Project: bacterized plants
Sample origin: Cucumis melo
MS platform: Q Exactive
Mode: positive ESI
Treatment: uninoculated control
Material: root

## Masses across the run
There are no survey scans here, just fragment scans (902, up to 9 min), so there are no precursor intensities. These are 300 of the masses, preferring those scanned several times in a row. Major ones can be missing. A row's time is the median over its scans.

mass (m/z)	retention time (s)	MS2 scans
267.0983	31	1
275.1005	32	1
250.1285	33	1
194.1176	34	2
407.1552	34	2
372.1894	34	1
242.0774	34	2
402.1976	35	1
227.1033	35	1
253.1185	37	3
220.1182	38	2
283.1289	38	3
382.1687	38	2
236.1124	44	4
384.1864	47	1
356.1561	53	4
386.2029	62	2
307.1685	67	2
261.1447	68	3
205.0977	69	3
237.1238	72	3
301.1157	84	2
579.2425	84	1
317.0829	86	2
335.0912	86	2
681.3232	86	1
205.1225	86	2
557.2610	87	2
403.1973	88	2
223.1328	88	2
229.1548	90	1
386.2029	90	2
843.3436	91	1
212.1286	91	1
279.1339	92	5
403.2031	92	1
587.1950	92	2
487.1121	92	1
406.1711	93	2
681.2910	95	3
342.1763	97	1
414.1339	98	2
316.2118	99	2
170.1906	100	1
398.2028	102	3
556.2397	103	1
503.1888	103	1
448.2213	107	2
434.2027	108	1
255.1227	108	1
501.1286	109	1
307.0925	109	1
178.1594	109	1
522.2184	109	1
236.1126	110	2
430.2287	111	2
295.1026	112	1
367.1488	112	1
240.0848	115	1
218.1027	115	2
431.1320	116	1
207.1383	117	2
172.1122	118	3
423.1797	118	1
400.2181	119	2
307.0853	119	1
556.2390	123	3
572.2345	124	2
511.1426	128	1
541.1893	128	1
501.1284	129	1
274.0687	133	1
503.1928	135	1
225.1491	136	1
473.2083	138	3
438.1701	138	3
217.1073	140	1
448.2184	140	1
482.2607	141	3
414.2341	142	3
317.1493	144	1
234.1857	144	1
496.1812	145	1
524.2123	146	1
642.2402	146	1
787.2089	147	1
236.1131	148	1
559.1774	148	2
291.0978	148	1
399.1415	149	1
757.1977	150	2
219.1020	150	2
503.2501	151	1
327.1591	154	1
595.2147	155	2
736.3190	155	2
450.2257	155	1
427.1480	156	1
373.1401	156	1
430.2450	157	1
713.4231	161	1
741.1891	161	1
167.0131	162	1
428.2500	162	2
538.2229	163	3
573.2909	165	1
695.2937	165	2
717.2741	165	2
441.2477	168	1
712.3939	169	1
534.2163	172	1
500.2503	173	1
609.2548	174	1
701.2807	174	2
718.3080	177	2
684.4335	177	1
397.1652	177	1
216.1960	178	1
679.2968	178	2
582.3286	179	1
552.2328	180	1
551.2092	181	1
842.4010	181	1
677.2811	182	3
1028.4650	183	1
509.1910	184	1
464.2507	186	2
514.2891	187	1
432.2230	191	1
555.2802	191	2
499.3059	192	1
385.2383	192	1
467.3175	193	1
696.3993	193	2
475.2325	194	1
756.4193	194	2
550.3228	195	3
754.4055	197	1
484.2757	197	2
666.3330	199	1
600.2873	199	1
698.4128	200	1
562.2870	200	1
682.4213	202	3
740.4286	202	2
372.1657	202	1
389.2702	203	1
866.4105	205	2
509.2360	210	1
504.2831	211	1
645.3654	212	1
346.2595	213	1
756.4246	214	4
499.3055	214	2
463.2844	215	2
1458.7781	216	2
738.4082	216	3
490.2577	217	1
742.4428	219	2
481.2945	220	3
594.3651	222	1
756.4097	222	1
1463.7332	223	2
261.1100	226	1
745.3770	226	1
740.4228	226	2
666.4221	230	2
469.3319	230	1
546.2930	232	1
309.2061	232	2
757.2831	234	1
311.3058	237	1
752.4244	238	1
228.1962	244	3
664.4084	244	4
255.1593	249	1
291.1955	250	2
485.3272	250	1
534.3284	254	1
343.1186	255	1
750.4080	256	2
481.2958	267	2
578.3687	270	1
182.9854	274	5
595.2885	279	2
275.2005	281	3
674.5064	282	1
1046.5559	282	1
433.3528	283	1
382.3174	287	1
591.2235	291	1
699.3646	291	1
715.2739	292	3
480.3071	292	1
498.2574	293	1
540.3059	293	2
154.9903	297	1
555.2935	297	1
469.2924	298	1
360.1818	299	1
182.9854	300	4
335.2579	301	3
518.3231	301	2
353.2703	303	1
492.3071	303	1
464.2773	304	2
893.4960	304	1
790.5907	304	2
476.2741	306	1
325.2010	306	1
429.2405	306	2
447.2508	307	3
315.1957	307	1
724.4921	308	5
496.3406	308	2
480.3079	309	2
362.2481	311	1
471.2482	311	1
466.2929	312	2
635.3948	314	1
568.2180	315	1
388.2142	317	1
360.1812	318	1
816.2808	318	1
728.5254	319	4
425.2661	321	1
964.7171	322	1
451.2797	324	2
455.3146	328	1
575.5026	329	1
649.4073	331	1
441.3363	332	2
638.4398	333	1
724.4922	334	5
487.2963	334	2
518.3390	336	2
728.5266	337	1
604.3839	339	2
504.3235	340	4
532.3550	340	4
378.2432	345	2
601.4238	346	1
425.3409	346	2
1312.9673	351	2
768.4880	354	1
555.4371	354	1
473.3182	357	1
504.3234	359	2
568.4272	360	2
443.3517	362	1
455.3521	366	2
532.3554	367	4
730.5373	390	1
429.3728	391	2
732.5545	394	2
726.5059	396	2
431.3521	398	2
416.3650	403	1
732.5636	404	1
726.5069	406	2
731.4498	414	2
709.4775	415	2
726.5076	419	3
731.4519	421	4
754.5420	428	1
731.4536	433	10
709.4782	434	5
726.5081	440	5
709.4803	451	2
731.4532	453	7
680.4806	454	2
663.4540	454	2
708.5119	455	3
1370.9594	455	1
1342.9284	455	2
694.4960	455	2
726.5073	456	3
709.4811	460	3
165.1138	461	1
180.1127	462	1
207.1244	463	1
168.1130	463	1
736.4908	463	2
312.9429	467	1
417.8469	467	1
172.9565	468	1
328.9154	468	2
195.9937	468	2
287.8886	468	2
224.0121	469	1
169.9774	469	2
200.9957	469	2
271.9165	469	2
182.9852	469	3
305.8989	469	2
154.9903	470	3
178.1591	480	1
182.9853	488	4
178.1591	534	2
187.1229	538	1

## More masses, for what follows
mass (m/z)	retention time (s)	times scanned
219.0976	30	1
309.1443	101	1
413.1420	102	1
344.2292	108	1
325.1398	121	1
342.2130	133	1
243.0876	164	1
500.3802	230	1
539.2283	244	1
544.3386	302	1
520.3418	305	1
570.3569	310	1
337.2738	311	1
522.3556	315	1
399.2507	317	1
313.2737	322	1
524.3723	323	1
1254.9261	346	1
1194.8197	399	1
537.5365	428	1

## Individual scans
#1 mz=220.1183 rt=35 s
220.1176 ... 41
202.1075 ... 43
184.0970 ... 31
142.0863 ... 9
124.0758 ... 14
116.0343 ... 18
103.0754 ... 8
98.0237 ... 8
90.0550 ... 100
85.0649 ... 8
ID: [M+H]+, C9H17NO5, C(C)(C)(CO)C(O)C(=O)NCCC(=O)O, pantothenic acid [level 2].
Peaks: 85.0649 C5H9O+; 90.0550 C3H8NO2+; 98.0237 C4H4NO2+; 103.0754 C5H11O2+ (*C(O)C(C)(C)CO); 116.0343 C4H6NO3+ (*C(=O)NCCC(=O)O); 124.0758 C7H10NO+; 142.0863 C7H12NO2+ (loss of C2H6O3); 184.0970 C9H14NO3+ (loss of 2 H2O); 202.1075 C9H16NO4+ (loss of H2O); 220.1176 C9H18NO5+ (precursor)

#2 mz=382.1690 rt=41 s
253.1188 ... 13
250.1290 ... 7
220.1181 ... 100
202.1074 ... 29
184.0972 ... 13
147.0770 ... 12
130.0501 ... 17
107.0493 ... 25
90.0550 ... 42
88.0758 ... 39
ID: [M+H]+ of C15H27NO10; a weak lead is CC(C)(COC1OC(CO)C(O)C(O)C1O)C(O)C(=O)NCCC(=O)O or something close to it. Class: Fatty Acyls.
Peaks: 88.0758 C4H10NO+; 90.0550 C3H8NO2+; 107.0493 C7H7O+; 130.0501 C5H8NO3+; 184.0972 C9H14NO3+; 202.1074 C9H16NO4+; 220.1181 C9H18NO5+; 250.1290 C10H20NO6+
Chance of each structure for C15H27NO10 [M+H]+: CC(C)(COC1OC(CO)C(O)C(O)C1O)C(O)C(=O)NCCC(=O)O, p=15%; none of these, p=85%

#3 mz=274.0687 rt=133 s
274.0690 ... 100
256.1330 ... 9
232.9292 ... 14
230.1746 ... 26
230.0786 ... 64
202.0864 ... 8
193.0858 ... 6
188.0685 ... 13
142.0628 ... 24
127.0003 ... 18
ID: [M+Na]+ of C12H13NO5; best candidate, uncertain: n-carboxyacetyl-d-phenylalanine, O=C(O)CC(=O)NC(Cc1ccccc1)C(=O)O.
Peaks: 127.0003 C3H4NaO4+; 142.0628 C8H9NNa+; 188.0685 C9H11NNaO2+ (loss of C3H2O3); 193.0858 C11H13O3+ (loss of CNNaO2); 230.0786 C11H13NNaO3+ (loss of CO2); 274.0690 C12H13NNaO5+ (precursor)
Chance of each structure for C12H13NO5 [M+Na]+: n-carboxyacetyl-d-phenylalanine, O=C(O)CC(=O)NC(Cc1ccccc1)C(=O)O, p=61%; none of these, p=39%

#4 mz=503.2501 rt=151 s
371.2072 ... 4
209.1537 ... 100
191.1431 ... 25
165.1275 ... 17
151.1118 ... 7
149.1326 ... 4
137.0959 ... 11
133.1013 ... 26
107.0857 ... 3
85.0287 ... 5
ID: [M+H]+ of C24H38O11; a weak lead is CC1=C(C=CC(C)OC2OC(COC3OCC(O)C(O)C3O)C(O)C(O)C2O)C(C)(C)CC(=O)C1 or something close to it.
Peaks: 85.0287 C4H5O2+; 133.1013 C10H13+; 137.0959 C9H13O+; 151.1118 C10H15O+; 165.1275 C11H17O+; 191.1431 C13H19O+; 209.1537 C13H21O2+; 371.2072 C19H31O7+
Chance of each structure for C24H38O11 [M+H]+: CC1=C(C=CC(C)OC2OC(COC3OCC(O)C(O)C3O)C(O)C(O)C2O)C(C)(C)CC(=O)C1, p=25%; CC1=CC(=O)CC(C)(C)C1C=CC(C)OC1OC(COC2OC(CO)C(O)C2O)C(O)C(O)C1O, p=7%; CC1=C(C=CC(C)OC2OC(CO)C(O)C(O)C2OC2OCC(O)(CO)C2O)C(C)(C)CC(=O)C1, p=5%; 3-Oxo-alpha-ionol 9-[apiosyl-(1->6)-glucoside], CC1=CC(=O)CC(C)(C)C1C=CC(C)OC1OC(COC2OCC(O)(CO)C2O)C(O)C(O)C1O, p=3%; none of these, p=60%

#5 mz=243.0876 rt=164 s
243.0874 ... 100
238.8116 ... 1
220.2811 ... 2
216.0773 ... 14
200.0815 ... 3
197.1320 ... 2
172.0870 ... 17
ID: Best structure, with high confidence: lumichrome, Cc1cc2nc3[nH]c(=O)[nH]c(=O)c3nc2cc1C (C12H10N4O2, [M+H]+). Class: Pteridines and derivatives.
Peaks: 172.0870 C10H10N3+ (loss of C2HNO2); 200.0815 C11H10N3O+ (loss of HNCO); 216.0773 C11H10N3O2+ (loss of HCN); 243.0874 C12H11N4O2+ (precursor)
Chance of each structure for C12H10N4O2 [M+H]+: lumichrome, Cc1cc2nc3[nH]c(=O)[nH]c(=O)c3nc2cc1C, p=93%; none of these, p=7%

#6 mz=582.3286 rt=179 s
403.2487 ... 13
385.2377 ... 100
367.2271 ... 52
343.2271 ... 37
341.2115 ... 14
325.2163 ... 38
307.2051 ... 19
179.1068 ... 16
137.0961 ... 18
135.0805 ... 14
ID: [M+NH4]+ of C30H44O10; a weak lead is CC(=O)C1C(O)CC2(C)C3CC=C4C(CC(OC5OC(CO)C(O)C(O)C5O)C(=O)C4(C)C)C3(C)C(=O)CC12C or something close to it.
Peaks: 135.0805 C9H11O+; 137.0961 C9H13O+; 179.1068 C11H15O2+; 307.2051 C22H27O+; 325.2163 C22H29O2+; 341.2115 C22H29O3+; 343.2271 C22H31O3+; 385.2377 C24H33O4+; 403.2487 C24H35O5+
Chance of each structure for C30H44O10 [M+NH4]+: CC(=O)C1C(O)CC2(C)C3CC=C4C(CC(OC5OC(CO)C(O)C(O)C5O)C(=O)C4(C)C)C3(C)C(=O)CC12C, p=39%; none of these, p=61%

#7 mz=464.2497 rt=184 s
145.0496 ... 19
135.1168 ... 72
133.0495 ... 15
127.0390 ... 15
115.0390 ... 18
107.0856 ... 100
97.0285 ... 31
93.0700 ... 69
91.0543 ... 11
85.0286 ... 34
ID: Level 3: C21H34O10 | [M+NH4]+ | C(OC1OCC(O)(CO)C1O)C1OC(OCC2=CCC3CC2C3(C)C)C(O)C(O)C1O or isomer Alternative with the same formula: [(1S,5R)-6,6-Dimethylbicyclo[3.1.1]hept-2-en-2-yl]methyl 6-O-alpha-L-arabinopyranosyl-beta-D-glucopyranoside (CC1(C)C2CC=C(COC3OC(COC4OCC(O)C(O)C4O)C(O)C(O)C3O)C1C2).
Peaks: 85.0286 C4H5O2+; 91.0543 C7H7+; 93.0700 C7H9+; 97.0285 C5H5O2+; 107.0856 C8H11+; 115.0390 C5H7O3+; 127.0390 C6H7O3+; 133.0495 C5H9O4+; 135.1168 C10H15+; 145.0496 C6H9O4+

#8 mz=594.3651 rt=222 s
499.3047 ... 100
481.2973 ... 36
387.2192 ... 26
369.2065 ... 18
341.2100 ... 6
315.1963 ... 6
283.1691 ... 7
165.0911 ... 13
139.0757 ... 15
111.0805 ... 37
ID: [M+NH4]+ of C32H48O9; a weak lead is CC(=O)OC(C)(C)C=CC(=O)C(C)(O)C1C(O)CC2(C)C3C(O)C=C4C(CC(O)C(O)C4(C)C)C3(C)C(=O)CC12C or something close to it.
Peaks: 111.0805 C7H11O+; 139.0757 C8H11O2+; 165.0911 C10H13O2+; 283.1691 C19H23O2+; 315.1963 C20H27O3+; 341.2100 C22H29O3+; 387.2192 C23H31O5+; 481.2973 C30H41O5+; 499.3047 C30H43O6+
Chance of each structure for C32H48O9 [M+NH4]+: CC(=O)OC(C)(C)C=CC(=O)C(C)(O)C1C(O)CC2(C)C3C(O)C=C4C(CC(O)C(O)C4(C)C)C3(C)C(=O)CC12C, p=34%; CC(=O)OC1C(C(C)(O)C(=O)C=CC(C)(C)O)C2(C)CC(=O)C3(C)C4CC(O)C(O)C(C)(C)C4=CCC3C2(C)C1O, p=5%; CC(=O)OC(C)(C)C=CC(=O)C(C)(O)C1C(O)CC2(C)C3CC=C(C(C)C)C(CC(=O)CO)C3(CO)C(=O)CC12C, p=4%; CC(=O)OC1C(O)C(C(C)(O)C(=O)C=CC(C)(C)O)C2(C)CC(=O)C3(C)C4CC(O)C(O)C(C)(C)C4=CCC3C12C, p=4%; none of these, p=53%

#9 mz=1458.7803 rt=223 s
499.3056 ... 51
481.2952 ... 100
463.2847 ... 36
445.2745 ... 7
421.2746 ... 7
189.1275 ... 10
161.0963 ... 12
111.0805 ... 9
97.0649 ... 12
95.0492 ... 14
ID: [2M+NH4]+ of C38H56O13; a weak lead is Cucurbitacin B 2-O-beta-D-glucoside, CC(=O)OC(C)(C)C=CC(=O)C(C)(O)C1C(O)CC2(C)C3CC=C4C(CC(OC5OC(CO)C(O)C(O)C5O)C(=O)C4(C)C)C3(C)C(=O)CC12C or something close to it. This ion alone may not settle the call.
Peaks: 95.0492 C6H7O+; 97.0649 C6H9O+; 111.0805 C7H11O+; 161.0963 C11H13O+; 189.1275 C13H17O+; 421.2746 C28H37O3+; 445.2745 C30H37O3+; 463.2847 C30H39O4+; 481.2952 C30H41O5+; 499.3056 C30H43O6+

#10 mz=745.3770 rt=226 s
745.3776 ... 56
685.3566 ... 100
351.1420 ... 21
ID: [M+Na]+ of C38H58O13; probably Arvenin II, CC(=O)OC(C)(C)CCC(=O)C(C)(O)C1C(O)CC2(C)C3CC=C4C(CC(OC5OC(CO)C(O)C(O)C5O)C(=O)C4(C)C)C3(C)C(=O)CC12C or a near isomer.
Peaks: 685.3566 C36H54NaO11+ (loss of C2H4O2); 745.3776 C38H58NaO13+ (precursor)
Chance of each structure for C38H58O13 [M+Na]+: Arvenin II, CC(=O)OC(C)(C)CCC(=O)C(C)(O)C1C(O)CC2(C)C3CC=C4C(CC(OC5OC(CO)C(O)C(O)C5O)C(=O)C4(C)C)C3(C)C(=O)CC12C, p=45%; none of these, p=55%

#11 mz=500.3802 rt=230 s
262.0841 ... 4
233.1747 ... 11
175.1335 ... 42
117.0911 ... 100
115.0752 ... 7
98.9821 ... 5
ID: Likely PPG (8), CC(O)COC(C)COC(C)COC(C)COC(C)COC(C)COC(C)COC(C)CO (C24H50O9, [M+NH4]+).
Peaks: 115.0752 C6H11O2+; 117.0911 C6H13O2+; 175.1335 C9H19O3+; 233.1747 C12H25O4+
Chance of each structure for C24H50O9 [M+NH4]+: PPG (8), CC(O)COC(C)COC(C)COC(C)COC(C)COC(C)COC(C)COC(C)CO, p=76%; OCCCOCCCOCCCOCCCOCCCOCCCOCCCOCCCO, p=5%; CC(O)COC(C)COC(C)COC(C)COCC(C)OCC(C)OCC(C)OCC(C)O, p=4%; none of these, p=15%

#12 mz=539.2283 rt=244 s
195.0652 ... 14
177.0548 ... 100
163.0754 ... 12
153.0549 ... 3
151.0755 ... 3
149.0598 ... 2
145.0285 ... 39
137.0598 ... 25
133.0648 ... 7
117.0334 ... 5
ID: Likely Hanultarin, COc1cc(C=CC(=O)OCC(Cc2ccc(O)c(OC)c2)C(CO)Cc2ccc(O)c(OC)c2)ccc1O (C30H34O9, [M+H]+).
Peaks: 117.0334 C8H5O+; 133.0648 C9H9O+; 137.0598 C8H9O2+ (*Cc1ccc(O)c(OC)c1); 145.0285 C9H5O2+; 163.0754 C10H11O2+; 177.0548 C10H9O3+ feruloyl acylium; 195.0652 C10H11O4+ (*OC(=O)C=Cc1ccc(O)c(OC)c1)
Chance of each structure for C30H34O9 [M+H]+: Hanultarin, COc1cc(C=CC(=O)OCC(Cc2ccc(O)c(OC)c2)C(CO)Cc2ccc(O)c(OC)c2)ccc1O, p=75%; none of these, p=25%

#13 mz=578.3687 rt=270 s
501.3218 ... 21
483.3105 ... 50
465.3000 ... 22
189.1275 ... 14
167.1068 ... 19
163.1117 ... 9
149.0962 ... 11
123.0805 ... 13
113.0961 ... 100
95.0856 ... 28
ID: Level 2: Dihydrocucurbitacin b | C32H48O8 | [M+NH4]+ | CC(=O)OC(C)(C)CCC(=O)C(C)(O)C1C(O)CC2(C)C3CC=C4C(CC(O)C(=O)C4(C)C)C3(C)C(=O)CC12C Isomers are not excluded.
Peaks: 95.0856 C7H11+; 113.0961 C7H13O+; 123.0805 C8H11O+; 149.0962 C10H13O+; 163.1117 C11H15O+; 167.1068 C10H15O2+; 189.1275 C13H17O+; 465.3000 C30H41O4+; 483.3105 C30H43O5+; 501.3218 C30H45O6+ (loss of C2H7NO2)

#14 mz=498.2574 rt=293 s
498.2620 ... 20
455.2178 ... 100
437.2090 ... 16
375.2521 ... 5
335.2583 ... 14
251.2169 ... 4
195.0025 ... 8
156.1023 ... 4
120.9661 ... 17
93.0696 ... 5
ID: A weak lead: LPE 18:3, C23H42NO7P, [M+Na]+.
Peaks: 93.0696 C7H9+; 156.1023 C8H14NO2+; 195.0025 C3H9NaO6P+; 335.2583 C21H35O3+; 375.2521 C21H36NaO4+; 437.2090 C21H35NaO6P+ (loss of C2H7NO); 455.2178 C21H37NaO7P+ (loss of C2H5N); 498.2620 C23H42NNaO7P+ (precursor)

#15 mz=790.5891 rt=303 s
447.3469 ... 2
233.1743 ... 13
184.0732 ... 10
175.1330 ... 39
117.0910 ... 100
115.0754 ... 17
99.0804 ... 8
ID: Likely CC(O)COC(C)COC(C)COC(C)COC(C)COC(C)COC(C)COC(C)COC(C)COC(C)COC(C)COC(C)COC(C)CO (C39H80O14, [M+NH4]+).
Peaks: 99.0804 C6H11O+; 115.0754 C6H11O2+; 117.0910 C6H13O2+; 175.1330 C9H19O3+; 233.1743 C12H25O4+
Chance of each structure for C39H80O14 [M+NH4]+: CC(O)COC(C)COC(C)COC(C)COC(C)COC(C)COC(C)COC(C)COC(C)COC(C)COC(C)COC(C)COC(C)CO, p=75%; none of these, p=25%

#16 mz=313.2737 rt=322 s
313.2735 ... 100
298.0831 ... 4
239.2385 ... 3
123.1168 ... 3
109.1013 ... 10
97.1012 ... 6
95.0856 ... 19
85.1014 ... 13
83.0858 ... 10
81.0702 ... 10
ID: Probably MG 16:0, C19H38O4, as [M+H-H2O]+.
Peaks: 81.0702 C6H9+; 83.0858 C6H11+; 85.1014 C6H13+; 95.0856 C7H11+; 97.1012 C7H13+; 109.1013 C8H13+; 123.1168 C9H15+; 239.2385 C16H31O+ (loss of C3H6O2); 313.2735 C19H37O3+ (precursor)

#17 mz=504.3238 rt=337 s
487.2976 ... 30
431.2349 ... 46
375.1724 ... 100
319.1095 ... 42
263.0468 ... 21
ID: [M+NH4]+ of C29H43O4P; best candidate, uncertain: CC(C)(C)c1cc2c(c(C(C)(C)C)c1)OP(=O)(O)Oc1c(cc(C(C)(C)C)cc1C(C)(C)C)C2.
Peaks: 263.0468 C13H12O4P+; 319.1095 C17H20O4P+; 375.1724 C21H28O4P+; 431.2349 C25H36O4P+ (loss of C4H11N); 487.2976 C29H44O4P+ (loss of NH3)
Chance of each structure for C29H43O4P [M+NH4]+: CC(C)(C)c1cc2c(c(C(C)(C)C)c1)OP(=O)(O)Oc1c(cc(C(C)(C)C)cc1C(C)(C)C)C2, p=63%; none of these, p=37%

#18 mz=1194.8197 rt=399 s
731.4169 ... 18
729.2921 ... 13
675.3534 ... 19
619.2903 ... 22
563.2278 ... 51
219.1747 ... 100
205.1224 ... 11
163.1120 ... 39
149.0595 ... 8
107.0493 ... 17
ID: Likely Antioxidant 1010, CC(C)(C)c1cc(CCC(=O)OCC(COC(=O)CCc2cc(C(C)(C)C)c(O)c(C(C)(C)C)c2)(COC(=O)CCc2cc(C(C)(C)C)c(O)c(C(C)(C)C)c2)COC(=O)CCc2cc(C(C)(C)C)c(O)c(C(C)(C)C)c2)cc(C(C)(C)C)c1O (C73H108O12, [M+NH4]+).
Peaks: 107.0493 C7H7O+ hydroxybenzyl; 149.0595 C9H9O2+; 163.1120 C11H15O+; 205.1224 C13H17O2+; 219.1747 C15H23O+ (*Cc1cc(C(C)(C)C)c(O)c(C(C)(C)C)c1); 675.3534 C40H51O9+; 729.2921 C41H45O12+; 731.4169 C44H59O9+
Chance of each structure for C73H108O12 [M+NH4]+: Antioxidant 1010, CC(C)(C)c1cc(CCC(=O)OCC(COC(=O)CCc2cc(C(C)(C)C)c(O)c(C(C)(C)C)c2)(COC(=O)CCc2cc(C(C)(C)C)c(O)c(C(C)(C)C)c2)COC(=O)CCc2cc(C(C)(C)C)c(O)c(C(C)(C)C)c2)cc(C(C)(C)C)c1O, p=85%; none of these, p=15%

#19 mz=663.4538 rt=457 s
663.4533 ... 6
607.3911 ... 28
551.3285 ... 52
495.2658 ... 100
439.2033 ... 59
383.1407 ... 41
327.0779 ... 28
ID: Putatively Tris(2,4-di-tert-butylphenyl)phosphate (C42H63O4P, [M+H]+): CC(C)(C)c1ccc(OP(=O)(Oc2ccc(C(C)(C)C)cc2C(C)(C)C)Oc2ccc(C(C)(C)C)cc2C(C)(C)C)c(C(C)(C)C)c1.
Peaks: 383.1407 C22H24O4P+; 439.2033 C26H32O4P+; 495.2658 C30H40O4P+; 551.3285 C34H48O4P+; 607.3911 C38H56O4P+ (loss of C4H8); 663.4533 C42H64O4P+ (precursor)

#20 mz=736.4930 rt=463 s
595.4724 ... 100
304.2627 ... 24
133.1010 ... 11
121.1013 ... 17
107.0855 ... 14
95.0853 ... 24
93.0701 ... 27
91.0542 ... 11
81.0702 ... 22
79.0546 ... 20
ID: [M+H]+ of PE 36:6, C41H70NO8P (rule-based lipid annotation).
Peaks: 79.0546 C6H7+; 81.0702 C6H9+; 91.0542 C7H7+; 93.0701 C7H9+; 95.0853 C7H11+; 107.0855 C8H11+; 121.1013 C9H13+; 133.1010 C10H13+; 304.2627 C20H34NO+; 595.4724 C39H63O4+

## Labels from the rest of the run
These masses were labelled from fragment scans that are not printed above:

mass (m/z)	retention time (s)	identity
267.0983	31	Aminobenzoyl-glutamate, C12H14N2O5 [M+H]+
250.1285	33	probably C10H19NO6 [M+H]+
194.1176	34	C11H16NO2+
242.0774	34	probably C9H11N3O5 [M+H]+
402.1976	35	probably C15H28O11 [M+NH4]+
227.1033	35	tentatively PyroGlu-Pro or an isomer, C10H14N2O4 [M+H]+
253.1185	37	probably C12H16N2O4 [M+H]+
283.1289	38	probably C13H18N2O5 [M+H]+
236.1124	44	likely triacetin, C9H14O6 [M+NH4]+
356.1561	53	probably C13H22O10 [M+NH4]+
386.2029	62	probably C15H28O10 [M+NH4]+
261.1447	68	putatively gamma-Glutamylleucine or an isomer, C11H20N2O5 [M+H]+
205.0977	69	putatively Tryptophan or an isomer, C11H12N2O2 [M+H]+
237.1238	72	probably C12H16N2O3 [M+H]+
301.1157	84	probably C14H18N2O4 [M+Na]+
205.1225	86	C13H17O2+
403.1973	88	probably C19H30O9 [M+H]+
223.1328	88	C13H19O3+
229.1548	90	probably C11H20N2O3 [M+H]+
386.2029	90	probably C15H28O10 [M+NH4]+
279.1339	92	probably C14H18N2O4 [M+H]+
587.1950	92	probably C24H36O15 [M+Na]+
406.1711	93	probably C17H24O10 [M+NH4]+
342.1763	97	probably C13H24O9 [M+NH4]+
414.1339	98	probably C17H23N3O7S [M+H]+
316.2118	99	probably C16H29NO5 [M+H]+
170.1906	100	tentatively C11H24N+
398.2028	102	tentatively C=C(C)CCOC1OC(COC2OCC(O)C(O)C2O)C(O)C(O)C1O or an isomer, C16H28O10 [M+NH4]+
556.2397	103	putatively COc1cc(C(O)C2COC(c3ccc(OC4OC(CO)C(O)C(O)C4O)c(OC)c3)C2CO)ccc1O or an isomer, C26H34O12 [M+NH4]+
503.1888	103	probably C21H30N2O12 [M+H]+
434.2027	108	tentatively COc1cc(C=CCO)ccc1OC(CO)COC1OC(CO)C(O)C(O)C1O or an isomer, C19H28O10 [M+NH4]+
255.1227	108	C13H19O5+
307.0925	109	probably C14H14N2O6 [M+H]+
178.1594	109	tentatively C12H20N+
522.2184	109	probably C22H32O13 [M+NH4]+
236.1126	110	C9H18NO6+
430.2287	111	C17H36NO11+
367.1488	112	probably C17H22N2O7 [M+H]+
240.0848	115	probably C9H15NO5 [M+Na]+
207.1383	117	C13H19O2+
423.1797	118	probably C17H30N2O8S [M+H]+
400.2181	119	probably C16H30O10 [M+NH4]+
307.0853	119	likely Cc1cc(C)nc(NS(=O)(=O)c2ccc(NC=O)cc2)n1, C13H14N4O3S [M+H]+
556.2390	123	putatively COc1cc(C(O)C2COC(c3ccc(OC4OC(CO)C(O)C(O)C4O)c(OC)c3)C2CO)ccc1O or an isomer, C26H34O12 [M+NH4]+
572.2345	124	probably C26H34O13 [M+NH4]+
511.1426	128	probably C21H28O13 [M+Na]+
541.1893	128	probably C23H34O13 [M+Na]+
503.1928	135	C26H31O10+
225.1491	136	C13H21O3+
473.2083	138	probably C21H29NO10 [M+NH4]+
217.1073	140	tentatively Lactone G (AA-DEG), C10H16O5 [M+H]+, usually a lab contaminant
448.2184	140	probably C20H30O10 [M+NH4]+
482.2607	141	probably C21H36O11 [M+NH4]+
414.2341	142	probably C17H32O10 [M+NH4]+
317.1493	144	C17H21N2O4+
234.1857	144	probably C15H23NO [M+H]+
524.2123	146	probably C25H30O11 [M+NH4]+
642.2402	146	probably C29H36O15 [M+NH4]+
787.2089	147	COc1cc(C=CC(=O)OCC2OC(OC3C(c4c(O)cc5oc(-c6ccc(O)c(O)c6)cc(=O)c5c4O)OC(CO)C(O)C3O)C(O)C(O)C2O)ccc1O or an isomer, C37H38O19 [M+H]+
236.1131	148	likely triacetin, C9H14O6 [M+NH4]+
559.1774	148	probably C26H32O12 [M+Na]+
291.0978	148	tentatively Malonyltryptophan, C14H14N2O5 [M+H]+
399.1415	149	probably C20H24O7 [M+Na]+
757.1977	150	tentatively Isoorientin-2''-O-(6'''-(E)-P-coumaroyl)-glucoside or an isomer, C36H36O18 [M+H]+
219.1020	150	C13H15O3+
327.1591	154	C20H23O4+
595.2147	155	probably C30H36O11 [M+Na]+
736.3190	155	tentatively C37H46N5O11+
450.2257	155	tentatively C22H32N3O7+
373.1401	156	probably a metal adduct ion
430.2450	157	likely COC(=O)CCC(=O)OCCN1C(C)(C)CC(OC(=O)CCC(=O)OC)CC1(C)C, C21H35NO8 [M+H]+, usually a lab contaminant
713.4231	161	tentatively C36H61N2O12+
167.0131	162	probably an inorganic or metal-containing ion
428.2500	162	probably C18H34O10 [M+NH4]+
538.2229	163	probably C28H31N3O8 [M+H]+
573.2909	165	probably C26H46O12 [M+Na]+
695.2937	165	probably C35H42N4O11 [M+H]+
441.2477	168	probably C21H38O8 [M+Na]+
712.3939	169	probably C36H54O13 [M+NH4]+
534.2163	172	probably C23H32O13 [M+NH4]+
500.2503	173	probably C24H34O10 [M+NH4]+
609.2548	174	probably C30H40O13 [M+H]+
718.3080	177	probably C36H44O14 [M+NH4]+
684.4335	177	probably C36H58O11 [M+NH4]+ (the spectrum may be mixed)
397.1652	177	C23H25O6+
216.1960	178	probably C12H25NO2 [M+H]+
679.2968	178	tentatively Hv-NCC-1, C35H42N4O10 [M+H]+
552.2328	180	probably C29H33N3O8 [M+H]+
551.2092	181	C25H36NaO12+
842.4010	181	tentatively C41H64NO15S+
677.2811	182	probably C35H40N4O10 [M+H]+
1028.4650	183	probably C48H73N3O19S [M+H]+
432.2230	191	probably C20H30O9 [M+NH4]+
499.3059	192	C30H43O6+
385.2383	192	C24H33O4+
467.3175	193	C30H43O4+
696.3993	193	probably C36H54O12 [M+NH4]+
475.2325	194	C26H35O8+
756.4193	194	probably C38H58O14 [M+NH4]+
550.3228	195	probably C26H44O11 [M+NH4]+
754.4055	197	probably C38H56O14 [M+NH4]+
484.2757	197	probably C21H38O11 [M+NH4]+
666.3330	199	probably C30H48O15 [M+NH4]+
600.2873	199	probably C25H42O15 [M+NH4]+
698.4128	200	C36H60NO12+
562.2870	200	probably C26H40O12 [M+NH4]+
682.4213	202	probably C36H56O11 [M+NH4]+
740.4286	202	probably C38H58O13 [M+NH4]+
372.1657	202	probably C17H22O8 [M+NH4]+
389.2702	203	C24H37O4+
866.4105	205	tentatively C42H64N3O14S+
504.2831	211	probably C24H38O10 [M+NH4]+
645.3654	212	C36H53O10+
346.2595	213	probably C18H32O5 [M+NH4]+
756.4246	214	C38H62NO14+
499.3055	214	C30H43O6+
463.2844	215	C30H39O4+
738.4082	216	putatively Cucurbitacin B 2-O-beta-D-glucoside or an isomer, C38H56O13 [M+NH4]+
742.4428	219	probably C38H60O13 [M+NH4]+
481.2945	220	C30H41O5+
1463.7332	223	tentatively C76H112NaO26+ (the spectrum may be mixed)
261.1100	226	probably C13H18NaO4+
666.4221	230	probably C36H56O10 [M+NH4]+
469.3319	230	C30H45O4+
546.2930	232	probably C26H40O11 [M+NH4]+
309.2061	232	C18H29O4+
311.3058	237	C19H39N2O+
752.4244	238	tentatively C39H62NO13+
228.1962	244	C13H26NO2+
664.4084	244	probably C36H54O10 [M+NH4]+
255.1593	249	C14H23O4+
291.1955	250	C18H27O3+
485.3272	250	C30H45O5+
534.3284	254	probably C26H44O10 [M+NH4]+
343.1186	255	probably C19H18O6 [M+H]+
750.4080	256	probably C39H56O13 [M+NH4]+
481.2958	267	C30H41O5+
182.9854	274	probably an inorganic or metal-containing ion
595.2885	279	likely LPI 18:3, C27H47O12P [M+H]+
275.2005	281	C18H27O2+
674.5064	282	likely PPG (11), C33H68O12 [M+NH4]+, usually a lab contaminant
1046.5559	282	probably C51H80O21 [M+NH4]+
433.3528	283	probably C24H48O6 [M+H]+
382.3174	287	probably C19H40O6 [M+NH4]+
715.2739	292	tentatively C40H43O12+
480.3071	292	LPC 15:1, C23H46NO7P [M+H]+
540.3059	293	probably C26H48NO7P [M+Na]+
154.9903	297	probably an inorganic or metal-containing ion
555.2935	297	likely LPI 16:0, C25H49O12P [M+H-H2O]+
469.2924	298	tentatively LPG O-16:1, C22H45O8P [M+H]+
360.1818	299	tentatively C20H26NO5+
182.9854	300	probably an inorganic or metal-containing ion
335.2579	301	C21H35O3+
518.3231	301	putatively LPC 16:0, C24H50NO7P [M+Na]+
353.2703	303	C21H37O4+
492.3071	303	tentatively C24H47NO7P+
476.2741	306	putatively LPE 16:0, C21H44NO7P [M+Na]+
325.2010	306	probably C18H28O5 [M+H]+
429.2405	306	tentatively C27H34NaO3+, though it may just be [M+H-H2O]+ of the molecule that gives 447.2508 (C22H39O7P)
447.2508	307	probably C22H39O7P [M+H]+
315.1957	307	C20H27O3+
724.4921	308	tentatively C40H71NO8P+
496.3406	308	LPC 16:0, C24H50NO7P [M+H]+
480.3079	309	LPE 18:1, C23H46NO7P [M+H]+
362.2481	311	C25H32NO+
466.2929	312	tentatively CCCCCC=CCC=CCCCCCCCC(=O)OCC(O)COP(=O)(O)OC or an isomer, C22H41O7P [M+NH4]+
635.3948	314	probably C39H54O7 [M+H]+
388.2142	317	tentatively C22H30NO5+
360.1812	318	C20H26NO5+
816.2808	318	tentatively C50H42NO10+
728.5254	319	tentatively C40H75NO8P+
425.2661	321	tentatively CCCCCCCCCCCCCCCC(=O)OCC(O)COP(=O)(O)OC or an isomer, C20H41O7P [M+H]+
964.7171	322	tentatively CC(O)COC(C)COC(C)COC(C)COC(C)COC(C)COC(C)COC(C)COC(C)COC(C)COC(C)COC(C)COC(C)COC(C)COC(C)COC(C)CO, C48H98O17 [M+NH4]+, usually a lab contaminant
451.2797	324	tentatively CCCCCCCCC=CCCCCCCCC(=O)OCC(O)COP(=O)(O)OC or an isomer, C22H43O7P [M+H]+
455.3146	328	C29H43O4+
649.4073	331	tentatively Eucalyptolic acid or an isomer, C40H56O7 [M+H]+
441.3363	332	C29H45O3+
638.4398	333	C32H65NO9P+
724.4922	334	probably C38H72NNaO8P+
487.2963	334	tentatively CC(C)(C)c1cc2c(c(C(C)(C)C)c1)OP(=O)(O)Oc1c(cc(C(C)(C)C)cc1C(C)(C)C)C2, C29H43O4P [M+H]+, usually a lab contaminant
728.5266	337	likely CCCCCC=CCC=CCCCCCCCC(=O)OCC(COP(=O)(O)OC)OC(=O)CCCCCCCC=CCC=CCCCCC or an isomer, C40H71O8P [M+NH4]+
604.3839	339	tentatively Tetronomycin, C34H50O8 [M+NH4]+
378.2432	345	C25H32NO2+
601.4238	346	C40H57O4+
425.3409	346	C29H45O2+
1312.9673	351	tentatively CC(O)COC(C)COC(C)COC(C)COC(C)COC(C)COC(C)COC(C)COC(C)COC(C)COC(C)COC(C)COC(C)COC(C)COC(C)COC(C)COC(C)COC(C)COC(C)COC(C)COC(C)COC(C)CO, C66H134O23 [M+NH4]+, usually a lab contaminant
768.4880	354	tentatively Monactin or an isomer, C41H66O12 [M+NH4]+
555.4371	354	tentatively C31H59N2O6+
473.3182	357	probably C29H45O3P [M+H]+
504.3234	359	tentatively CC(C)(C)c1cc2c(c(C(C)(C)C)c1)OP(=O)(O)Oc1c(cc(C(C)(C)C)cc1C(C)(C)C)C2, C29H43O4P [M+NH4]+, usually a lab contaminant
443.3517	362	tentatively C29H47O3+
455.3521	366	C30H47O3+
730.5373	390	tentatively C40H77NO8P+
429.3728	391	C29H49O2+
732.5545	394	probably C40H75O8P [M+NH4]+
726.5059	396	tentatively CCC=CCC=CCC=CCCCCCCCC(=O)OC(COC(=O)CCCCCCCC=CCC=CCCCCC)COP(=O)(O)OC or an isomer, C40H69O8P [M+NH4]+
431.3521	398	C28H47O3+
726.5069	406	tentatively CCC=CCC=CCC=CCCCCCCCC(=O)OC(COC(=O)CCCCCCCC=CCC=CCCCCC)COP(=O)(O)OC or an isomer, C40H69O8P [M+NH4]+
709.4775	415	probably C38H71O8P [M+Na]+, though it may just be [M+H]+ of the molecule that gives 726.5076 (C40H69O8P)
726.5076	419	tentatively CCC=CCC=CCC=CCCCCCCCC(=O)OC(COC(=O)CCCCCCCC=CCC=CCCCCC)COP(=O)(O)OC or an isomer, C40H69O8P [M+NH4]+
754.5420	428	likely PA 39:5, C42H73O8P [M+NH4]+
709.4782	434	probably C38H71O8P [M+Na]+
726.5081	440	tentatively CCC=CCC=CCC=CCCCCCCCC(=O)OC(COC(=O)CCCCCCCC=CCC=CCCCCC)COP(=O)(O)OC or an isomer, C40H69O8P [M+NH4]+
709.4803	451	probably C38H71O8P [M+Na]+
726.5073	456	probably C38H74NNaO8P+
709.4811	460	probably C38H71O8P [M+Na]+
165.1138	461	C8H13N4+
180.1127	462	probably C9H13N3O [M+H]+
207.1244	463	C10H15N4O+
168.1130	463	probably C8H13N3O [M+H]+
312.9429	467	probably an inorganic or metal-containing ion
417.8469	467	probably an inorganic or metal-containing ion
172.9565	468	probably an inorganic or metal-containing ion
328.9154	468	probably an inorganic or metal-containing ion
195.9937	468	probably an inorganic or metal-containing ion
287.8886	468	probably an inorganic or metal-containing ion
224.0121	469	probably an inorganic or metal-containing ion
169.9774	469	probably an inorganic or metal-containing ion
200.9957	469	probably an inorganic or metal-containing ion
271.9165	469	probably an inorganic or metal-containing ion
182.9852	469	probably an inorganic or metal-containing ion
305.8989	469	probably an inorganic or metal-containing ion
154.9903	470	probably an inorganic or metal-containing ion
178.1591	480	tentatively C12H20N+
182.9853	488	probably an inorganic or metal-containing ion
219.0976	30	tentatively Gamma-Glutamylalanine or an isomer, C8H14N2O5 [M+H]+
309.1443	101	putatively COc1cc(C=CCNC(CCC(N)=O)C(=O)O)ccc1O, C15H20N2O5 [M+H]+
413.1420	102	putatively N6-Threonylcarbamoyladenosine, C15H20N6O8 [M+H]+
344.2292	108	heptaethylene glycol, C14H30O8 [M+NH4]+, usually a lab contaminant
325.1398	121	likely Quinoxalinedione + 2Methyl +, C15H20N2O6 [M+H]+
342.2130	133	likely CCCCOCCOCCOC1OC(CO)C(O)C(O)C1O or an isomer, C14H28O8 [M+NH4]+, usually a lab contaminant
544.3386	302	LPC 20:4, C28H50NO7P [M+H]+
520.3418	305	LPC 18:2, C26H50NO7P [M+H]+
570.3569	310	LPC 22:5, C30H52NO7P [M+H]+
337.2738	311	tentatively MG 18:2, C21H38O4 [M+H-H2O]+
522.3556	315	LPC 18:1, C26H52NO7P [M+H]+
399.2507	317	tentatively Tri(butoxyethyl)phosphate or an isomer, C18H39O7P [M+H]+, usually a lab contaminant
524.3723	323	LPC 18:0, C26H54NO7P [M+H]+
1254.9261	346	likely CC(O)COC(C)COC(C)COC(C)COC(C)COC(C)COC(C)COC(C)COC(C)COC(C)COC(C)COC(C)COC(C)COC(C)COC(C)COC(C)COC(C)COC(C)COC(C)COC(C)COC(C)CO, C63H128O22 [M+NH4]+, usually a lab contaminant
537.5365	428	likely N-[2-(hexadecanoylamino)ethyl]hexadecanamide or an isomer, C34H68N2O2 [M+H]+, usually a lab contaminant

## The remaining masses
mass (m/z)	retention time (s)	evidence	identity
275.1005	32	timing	probably [M+Na]+ of the molecule that gives 253.1185 (C12H16N2O4)
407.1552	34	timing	probably [M+Na]+ of the molecule that gives 402.1976 (C15H28O11)
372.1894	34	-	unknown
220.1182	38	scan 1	putatively pantothenic acid, C9H17NO5 [M+H]+
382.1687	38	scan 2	tentatively CC(C)(COC1OC(CO)C(O)C(O)C1O)C(O)C(=O)NCCC(=O)O or an isomer, C15H27NO10 [M+H]+
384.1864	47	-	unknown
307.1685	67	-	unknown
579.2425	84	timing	probably [2M+Na]+ of the molecule that gives 301.1157 (C14H18N2O4)
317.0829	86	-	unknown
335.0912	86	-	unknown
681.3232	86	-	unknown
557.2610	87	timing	probably [2M+H]+ of the molecule that gives 279.1339 (C14H18N2O4)
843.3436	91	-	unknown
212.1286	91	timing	probably [M+H-NH3]+ of the molecule that gives 229.1548 (C11H20N2O3)
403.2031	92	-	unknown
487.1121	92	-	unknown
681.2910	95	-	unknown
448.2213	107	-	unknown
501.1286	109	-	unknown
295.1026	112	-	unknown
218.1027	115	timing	probably [M+H]+ of the molecule that gives 240.0848 (C9H15NO5)
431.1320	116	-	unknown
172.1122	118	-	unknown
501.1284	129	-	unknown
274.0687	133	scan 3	tentatively n-carboxyacetyl-d-phenylalanine, C12H13NO5 [M+Na]+
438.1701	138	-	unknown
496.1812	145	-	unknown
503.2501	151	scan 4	tentatively CC1=C(C=CC(C)OC2OC(COC3OCC(O)C(O)C3O)C(O)C(O)C2O)C(C)(C)CC(=O)C1 or an isomer, C24H38O11 [M+H]+
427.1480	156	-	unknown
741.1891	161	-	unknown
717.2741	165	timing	probably [M+Na]+ of the molecule that gives 695.2937 (C35H42N4O11)
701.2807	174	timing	probably [M+Na]+ of the molecule that gives 679.2968 (tentatively Hv-NCC-1)
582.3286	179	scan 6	tentatively CC(=O)C1C(O)CC2(C)C3CC=C4C(CC(OC5OC(CO)C(O)C(O)C5O)C(=O)C4(C)C)C3(C)C(=O)CC12C or an isomer, C30H44O10 [M+NH4]+
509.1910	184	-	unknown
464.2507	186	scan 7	tentatively CC1(C)C2CC=C(COC3OC(COC4OCC(O)(CO)C4O)C(O)C(O)C3O)C1C2 or an isomer, C21H34O10 [M+NH4]+
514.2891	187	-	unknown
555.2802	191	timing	probably [M+Na]+ of the molecule that gives 550.3228 (C26H44O11)
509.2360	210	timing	probably [M+Na]+ of the molecule that gives 504.2831 (C24H38O10)
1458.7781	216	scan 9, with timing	probably [2M+NH4]+ of the molecule that gives 738.4082 (putatively Cucurbitacin B 2-O-beta-D-glucoside or an isomer)
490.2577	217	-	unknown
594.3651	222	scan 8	tentatively CC(=O)OC(C)(C)C=CC(=O)C(C)(O)C1C(O)CC2(C)C3C(O)C=C4C(CC(O)C(O)C4(C)C)C3(C)C(=O)CC12C or an isomer, C32H48O9 [M+NH4]+
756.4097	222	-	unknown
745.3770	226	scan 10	likely Arvenin II or an isomer, C38H58O13 [M+Na]+
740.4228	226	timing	probably [M+NH4]+ of the molecule that gives 745.3770 (likely Arvenin II or an isomer)
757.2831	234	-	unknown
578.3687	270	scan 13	putatively Dihydrocucurbitacin b, C32H48O8 [M+NH4]+
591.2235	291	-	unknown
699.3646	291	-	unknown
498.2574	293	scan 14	tentatively LPE 18:3, C23H42NO7P [M+Na]+
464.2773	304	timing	probably [M+NH4]+ of the molecule that gives 447.2508 (C22H39O7P)
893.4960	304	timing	probably [2M+H]+ of the molecule that gives 447.2508 (C22H39O7P)
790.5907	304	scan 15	likely CC(O)COC(C)COC(C)COC(C)COC(C)COC(C)COC(C)COC(C)COC(C)COC(C)COC(C)COC(C)COC(C)CO, C39H80O14 [M+NH4]+, usually a lab contaminant
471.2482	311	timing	probably [M+Na]+ of the molecule that gives 466.2929 (tentatively CCCCCC=CCC=CCCCCCCCC(=O)OCC(O)COP(=O)(O)OC or an isomer)
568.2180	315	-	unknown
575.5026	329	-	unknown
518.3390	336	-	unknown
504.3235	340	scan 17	tentatively CC(C)(C)c1cc2c(c(C(C)(C)C)c1)OP(=O)(O)Oc1c(cc(C(C)(C)C)cc1C(C)(C)C)C2, C29H43O4P [M+NH4]+, usually a lab contaminant
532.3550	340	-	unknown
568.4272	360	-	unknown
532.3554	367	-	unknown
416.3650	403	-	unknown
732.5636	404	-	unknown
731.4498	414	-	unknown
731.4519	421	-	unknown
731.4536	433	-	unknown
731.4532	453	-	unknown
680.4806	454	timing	probably [M+NH4]+ of the molecule that gives 663.4540 (putatively Tris(2,4-di-tert-butylphenyl)phosphate), usually a lab contaminant
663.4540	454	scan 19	putatively Tris(2,4-di-tert-butylphenyl)phosphate, C42H63O4P [M+H]+, usually a lab contaminant
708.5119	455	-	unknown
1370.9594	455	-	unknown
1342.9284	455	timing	probably [2M+NH4]+ of the molecule that gives 663.4540 (putatively Tris(2,4-di-tert-butylphenyl)phosphate), usually a lab contaminant
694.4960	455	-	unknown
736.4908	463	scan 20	PE 36:6, C41H70NO8P [M+H]+
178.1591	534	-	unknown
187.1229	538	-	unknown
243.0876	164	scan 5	lumichrome, C12H10N4O2 [M+H]+
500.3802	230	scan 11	likely PPG (8), C24H50O9 [M+NH4]+, usually a lab contaminant
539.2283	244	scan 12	likely Hanultarin, C30H34O9 [M+H]+
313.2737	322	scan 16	likely MG 16:0, C19H38O4 [M+H-H2O]+
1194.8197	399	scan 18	likely Antioxidant 1010, C73H108O12 [M+NH4]+, usually a lab contaminant

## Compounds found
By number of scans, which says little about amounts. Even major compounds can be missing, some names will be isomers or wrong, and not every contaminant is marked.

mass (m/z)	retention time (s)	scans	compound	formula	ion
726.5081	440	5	tentatively CCC=CCC=CCC=CCCCCCCCC(=O)OC(COC(=O)CCCCCCCC=CCC=CCCCCC)COP(=O)(O)OC or an isomer	C40H69O8P	[M+NH4]+
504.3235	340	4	tentatively CC(C)(C)c1cc2c(c(C(C)(C)C)c1)OP(=O)(O)Oc1c(cc(C(C)(C)C)cc1C(C)(C)C)C2, usually a lab contaminant	C29H43O4P	[M+NH4]+
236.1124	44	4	likely triacetin	C9H14O6	[M+NH4]+
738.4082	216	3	putatively Cucurbitacin B 2-O-beta-D-glucoside or an isomer	C38H56O13	[M+NH4]+
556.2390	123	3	putatively COc1cc(C(O)C2COC(c3ccc(OC4OC(CO)C(O)C(O)C4O)c(OC)c3)C2CO)ccc1O or an isomer	C26H34O12	[M+NH4]+
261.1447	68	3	putatively gamma-Glutamylleucine or an isomer	C11H20N2O5	[M+H]+
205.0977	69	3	putatively Tryptophan or an isomer	C11H12N2O2	[M+H]+
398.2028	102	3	tentatively C=C(C)CCOC1OC(COC2OCC(O)C(O)C2O)C(O)C(O)C1O or an isomer	C16H28O10	[M+NH4]+
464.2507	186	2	tentatively CC1(C)C2CC=C(COC3OC(COC4OCC(O)(CO)C4O)C(O)C(O)C3O)C1C2 or an isomer	C21H34O10	[M+NH4]+
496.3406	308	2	LPC 16:0	C24H50NO7P	[M+H]+
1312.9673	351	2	tentatively CC(O)COC(C)COC(C)COC(C)COC(C)COC(C)COC(C)COC(C)COC(C)COC(C)COC(C)COC(C)COC(C)COC(C)COC(C)COC(C)COC(C)COC(C)COC(C)COC(C)COC(C)COC(C)CO, usually a lab contaminant	C66H134O23	[M+NH4]+
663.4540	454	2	putatively Tris(2,4-di-tert-butylphenyl)phosphate, usually a lab contaminant	C42H63O4P	[M+H]+
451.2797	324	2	tentatively CCCCCCCCC=CCCCCCCCC(=O)OCC(O)COP(=O)(O)OC or an isomer	C22H43O7P	[M+H]+
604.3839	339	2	tentatively Tetronomycin	C34H50O8	[M+NH4]+
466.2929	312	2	tentatively CCCCCC=CCC=CCCCCCCCC(=O)OCC(O)COP(=O)(O)OC or an isomer	C22H41O7P	[M+NH4]+
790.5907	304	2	likely CC(O)COC(C)COC(C)COC(C)COC(C)COC(C)COC(C)COC(C)COC(C)COC(C)COC(C)COC(C)COC(C)CO, usually a lab contaminant	C39H80O14	[M+NH4]+
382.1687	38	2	tentatively CC(C)(COC1OC(CO)C(O)C(O)C1O)C(O)C(=O)NCCC(=O)O or an isomer	C15H27NO10	[M+H]+
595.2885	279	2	likely LPI 18:3	C27H47O12P	[M+H]+
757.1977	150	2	tentatively Isoorientin-2''-O-(6'''-(E)-P-coumaroyl)-glucoside or an isomer	C36H36O18	[M+H]+
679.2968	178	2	tentatively Hv-NCC-1	C35H42N4O10	[M+H]+
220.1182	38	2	putatively pantothenic acid	C9H17NO5	[M+H]+
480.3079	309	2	LPE 18:1	C23H46NO7P	[M+H]+
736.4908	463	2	PE 36:6	C41H70NO8P	[M+H]+
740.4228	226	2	likely Arvenin II or an isomer	C38H58O13	probably [M+NH4]+
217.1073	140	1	tentatively Lactone G (AA-DEG), usually a lab contaminant	C10H16O5	[M+H]+
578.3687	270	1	putatively Dihydrocucurbitacin b	C32H48O8	[M+NH4]+
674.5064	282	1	likely PPG (11), usually a lab contaminant	C33H68O12	[M+NH4]+
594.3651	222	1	tentatively CC(=O)OC(C)(C)C=CC(=O)C(C)(O)C1C(O)CC2(C)C3C(O)C=C4C(CC(O)C(O)C4(C)C)C3(C)C(=O)CC12C or an isomer	C32H48O9	[M+NH4]+
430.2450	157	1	likely COC(=O)CCC(=O)OCCN1C(C)(C)CC(OC(=O)CCC(=O)OC)CC1(C)C, usually a lab contaminant	C21H35NO8	[M+H]+
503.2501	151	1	tentatively CC1=C(C=CC(C)OC2OC(COC3OCC(O)C(O)C3O)C(O)C(O)C2O)C(C)(C)CC(=O)C1 or an isomer	C24H38O11	[M+H]+
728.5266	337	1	likely CCCCCC=CCC=CCCCCCCCC(=O)OCC(COP(=O)(O)OC)OC(=O)CCCCCCCC=CCC=CCCCCC or an isomer	C40H71O8P	[M+NH4]+
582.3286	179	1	tentatively CC(=O)C1C(O)CC2(C)C3CC=C4C(CC(OC5OC(CO)C(O)C(O)C5O)C(=O)C4(C)C)C3(C)C(=O)CC12C or an isomer	C30H44O10	[M+NH4]+
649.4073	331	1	tentatively Eucalyptolic acid or an isomer	C40H56O7	[M+H]+
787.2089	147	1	COc1cc(C=CC(=O)OCC2OC(OC3C(c4c(O)cc5oc(-c6ccc(O)c(O)c6)cc(=O)c5c4O)OC(CO)C(O)C3O)C(O)C(O)C2O)ccc1O or an isomer	C37H38O19	[M+H]+
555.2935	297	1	likely LPI 16:0	C25H49O12P	[M+H-H2O]+
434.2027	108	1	tentatively COc1cc(C=CCO)ccc1OC(CO)COC1OC(CO)C(O)C(O)C1O or an isomer	C19H28O10	[M+NH4]+
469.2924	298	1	tentatively LPG O-16:1	C22H45O8P	[M+H]+
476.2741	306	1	putatively LPE 16:0	C21H44NO7P	[M+Na]+
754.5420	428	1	likely PA 39:5	C42H73O8P	[M+NH4]+
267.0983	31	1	Aminobenzoyl-glutamate	C12H14N2O5	[M+H]+
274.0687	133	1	tentatively n-carboxyacetyl-d-phenylalanine	C12H13NO5	[M+Na]+
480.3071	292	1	LPC 15:1	C23H46NO7P	[M+H]+
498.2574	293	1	tentatively LPE 18:3	C23H42NO7P	[M+Na]+
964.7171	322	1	tentatively CC(O)COC(C)COC(C)COC(C)COC(C)COC(C)COC(C)COC(C)COC(C)COC(C)COC(C)COC(C)COC(C)COC(C)COC(C)COC(C)CO, usually a lab contaminant	C48H98O17	[M+NH4]+
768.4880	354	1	tentatively Monactin or an isomer	C41H66O12	[M+NH4]+
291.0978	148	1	tentatively Malonyltryptophan	C14H14N2O5	[M+H]+
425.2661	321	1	tentatively CCCCCCCCCCCCCCCC(=O)OCC(O)COP(=O)(O)OC or an isomer	C20H41O7P	[M+H]+
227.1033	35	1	tentatively PyroGlu-Pro or an isomer	C10H14N2O4	[M+H]+
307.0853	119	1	likely Cc1cc(C)nc(NS(=O)(=O)c2ccc(NC=O)cc2)n1	C13H14N4O3S	[M+H]+
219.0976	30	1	tentatively Gamma-Glutamylalanine or an isomer	C8H14N2O5	[M+H]+
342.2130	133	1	likely CCCCOCCOCCOC1OC(CO)C(O)C(O)C1O or an isomer, usually a lab contaminant	C14H28O8	[M+NH4]+
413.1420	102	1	putatively N6-Threonylcarbamoyladenosine	C15H20N6O8	[M+H]+
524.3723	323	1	LPC 18:0	C26H54NO7P	[M+H]+
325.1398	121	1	likely Quinoxalinedione + 2Methyl +	C15H20N2O6	[M+H]+
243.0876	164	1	lumichrome	C12H10N4O2	[M+H]+
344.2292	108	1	heptaethylene glycol, usually a lab contaminant	C14H30O8	[M+NH4]+
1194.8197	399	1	likely Antioxidant 1010, usually a lab contaminant	C73H108O12	[M+NH4]+
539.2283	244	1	likely Hanultarin	C30H34O9	[M+H]+
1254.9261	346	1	likely CC(O)COC(C)COC(C)COC(C)COC(C)COC(C)COC(C)COC(C)COC(C)COC(C)COC(C)COC(C)COC(C)COC(C)COC(C)COC(C)COC(C)COC(C)COC(C)COC(C)COC(C)CO, usually a lab contaminant	C63H128O22	[M+NH4]+
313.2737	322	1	likely MG 16:0	C19H38O4	[M+H-H2O]+
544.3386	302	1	LPC 20:4	C28H50NO7P	[M+H]+
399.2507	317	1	tentatively Tri(butoxyethyl)phosphate or an isomer, usually a lab contaminant	C18H39O7P	[M+H]+
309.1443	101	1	putatively COc1cc(C=CCNC(CCC(N)=O)C(=O)O)ccc1O	C15H20N2O5	[M+H]+
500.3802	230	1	likely PPG (8), usually a lab contaminant	C24H50O9	[M+NH4]+
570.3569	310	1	LPC 22:5	C30H52NO7P	[M+H]+
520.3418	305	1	LPC 18:2	C26H50NO7P	[M+H]+
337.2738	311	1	tentatively MG 18:2	C21H38O4	[M+H-H2O]+
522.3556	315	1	LPC 18:1	C26H52NO7P	[M+H]+
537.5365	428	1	likely N-[2-(hexadecanoylamino)ethyl]hexadecanamide or an isomer, usually a lab contaminant	C34H68N2O2	[M+H]+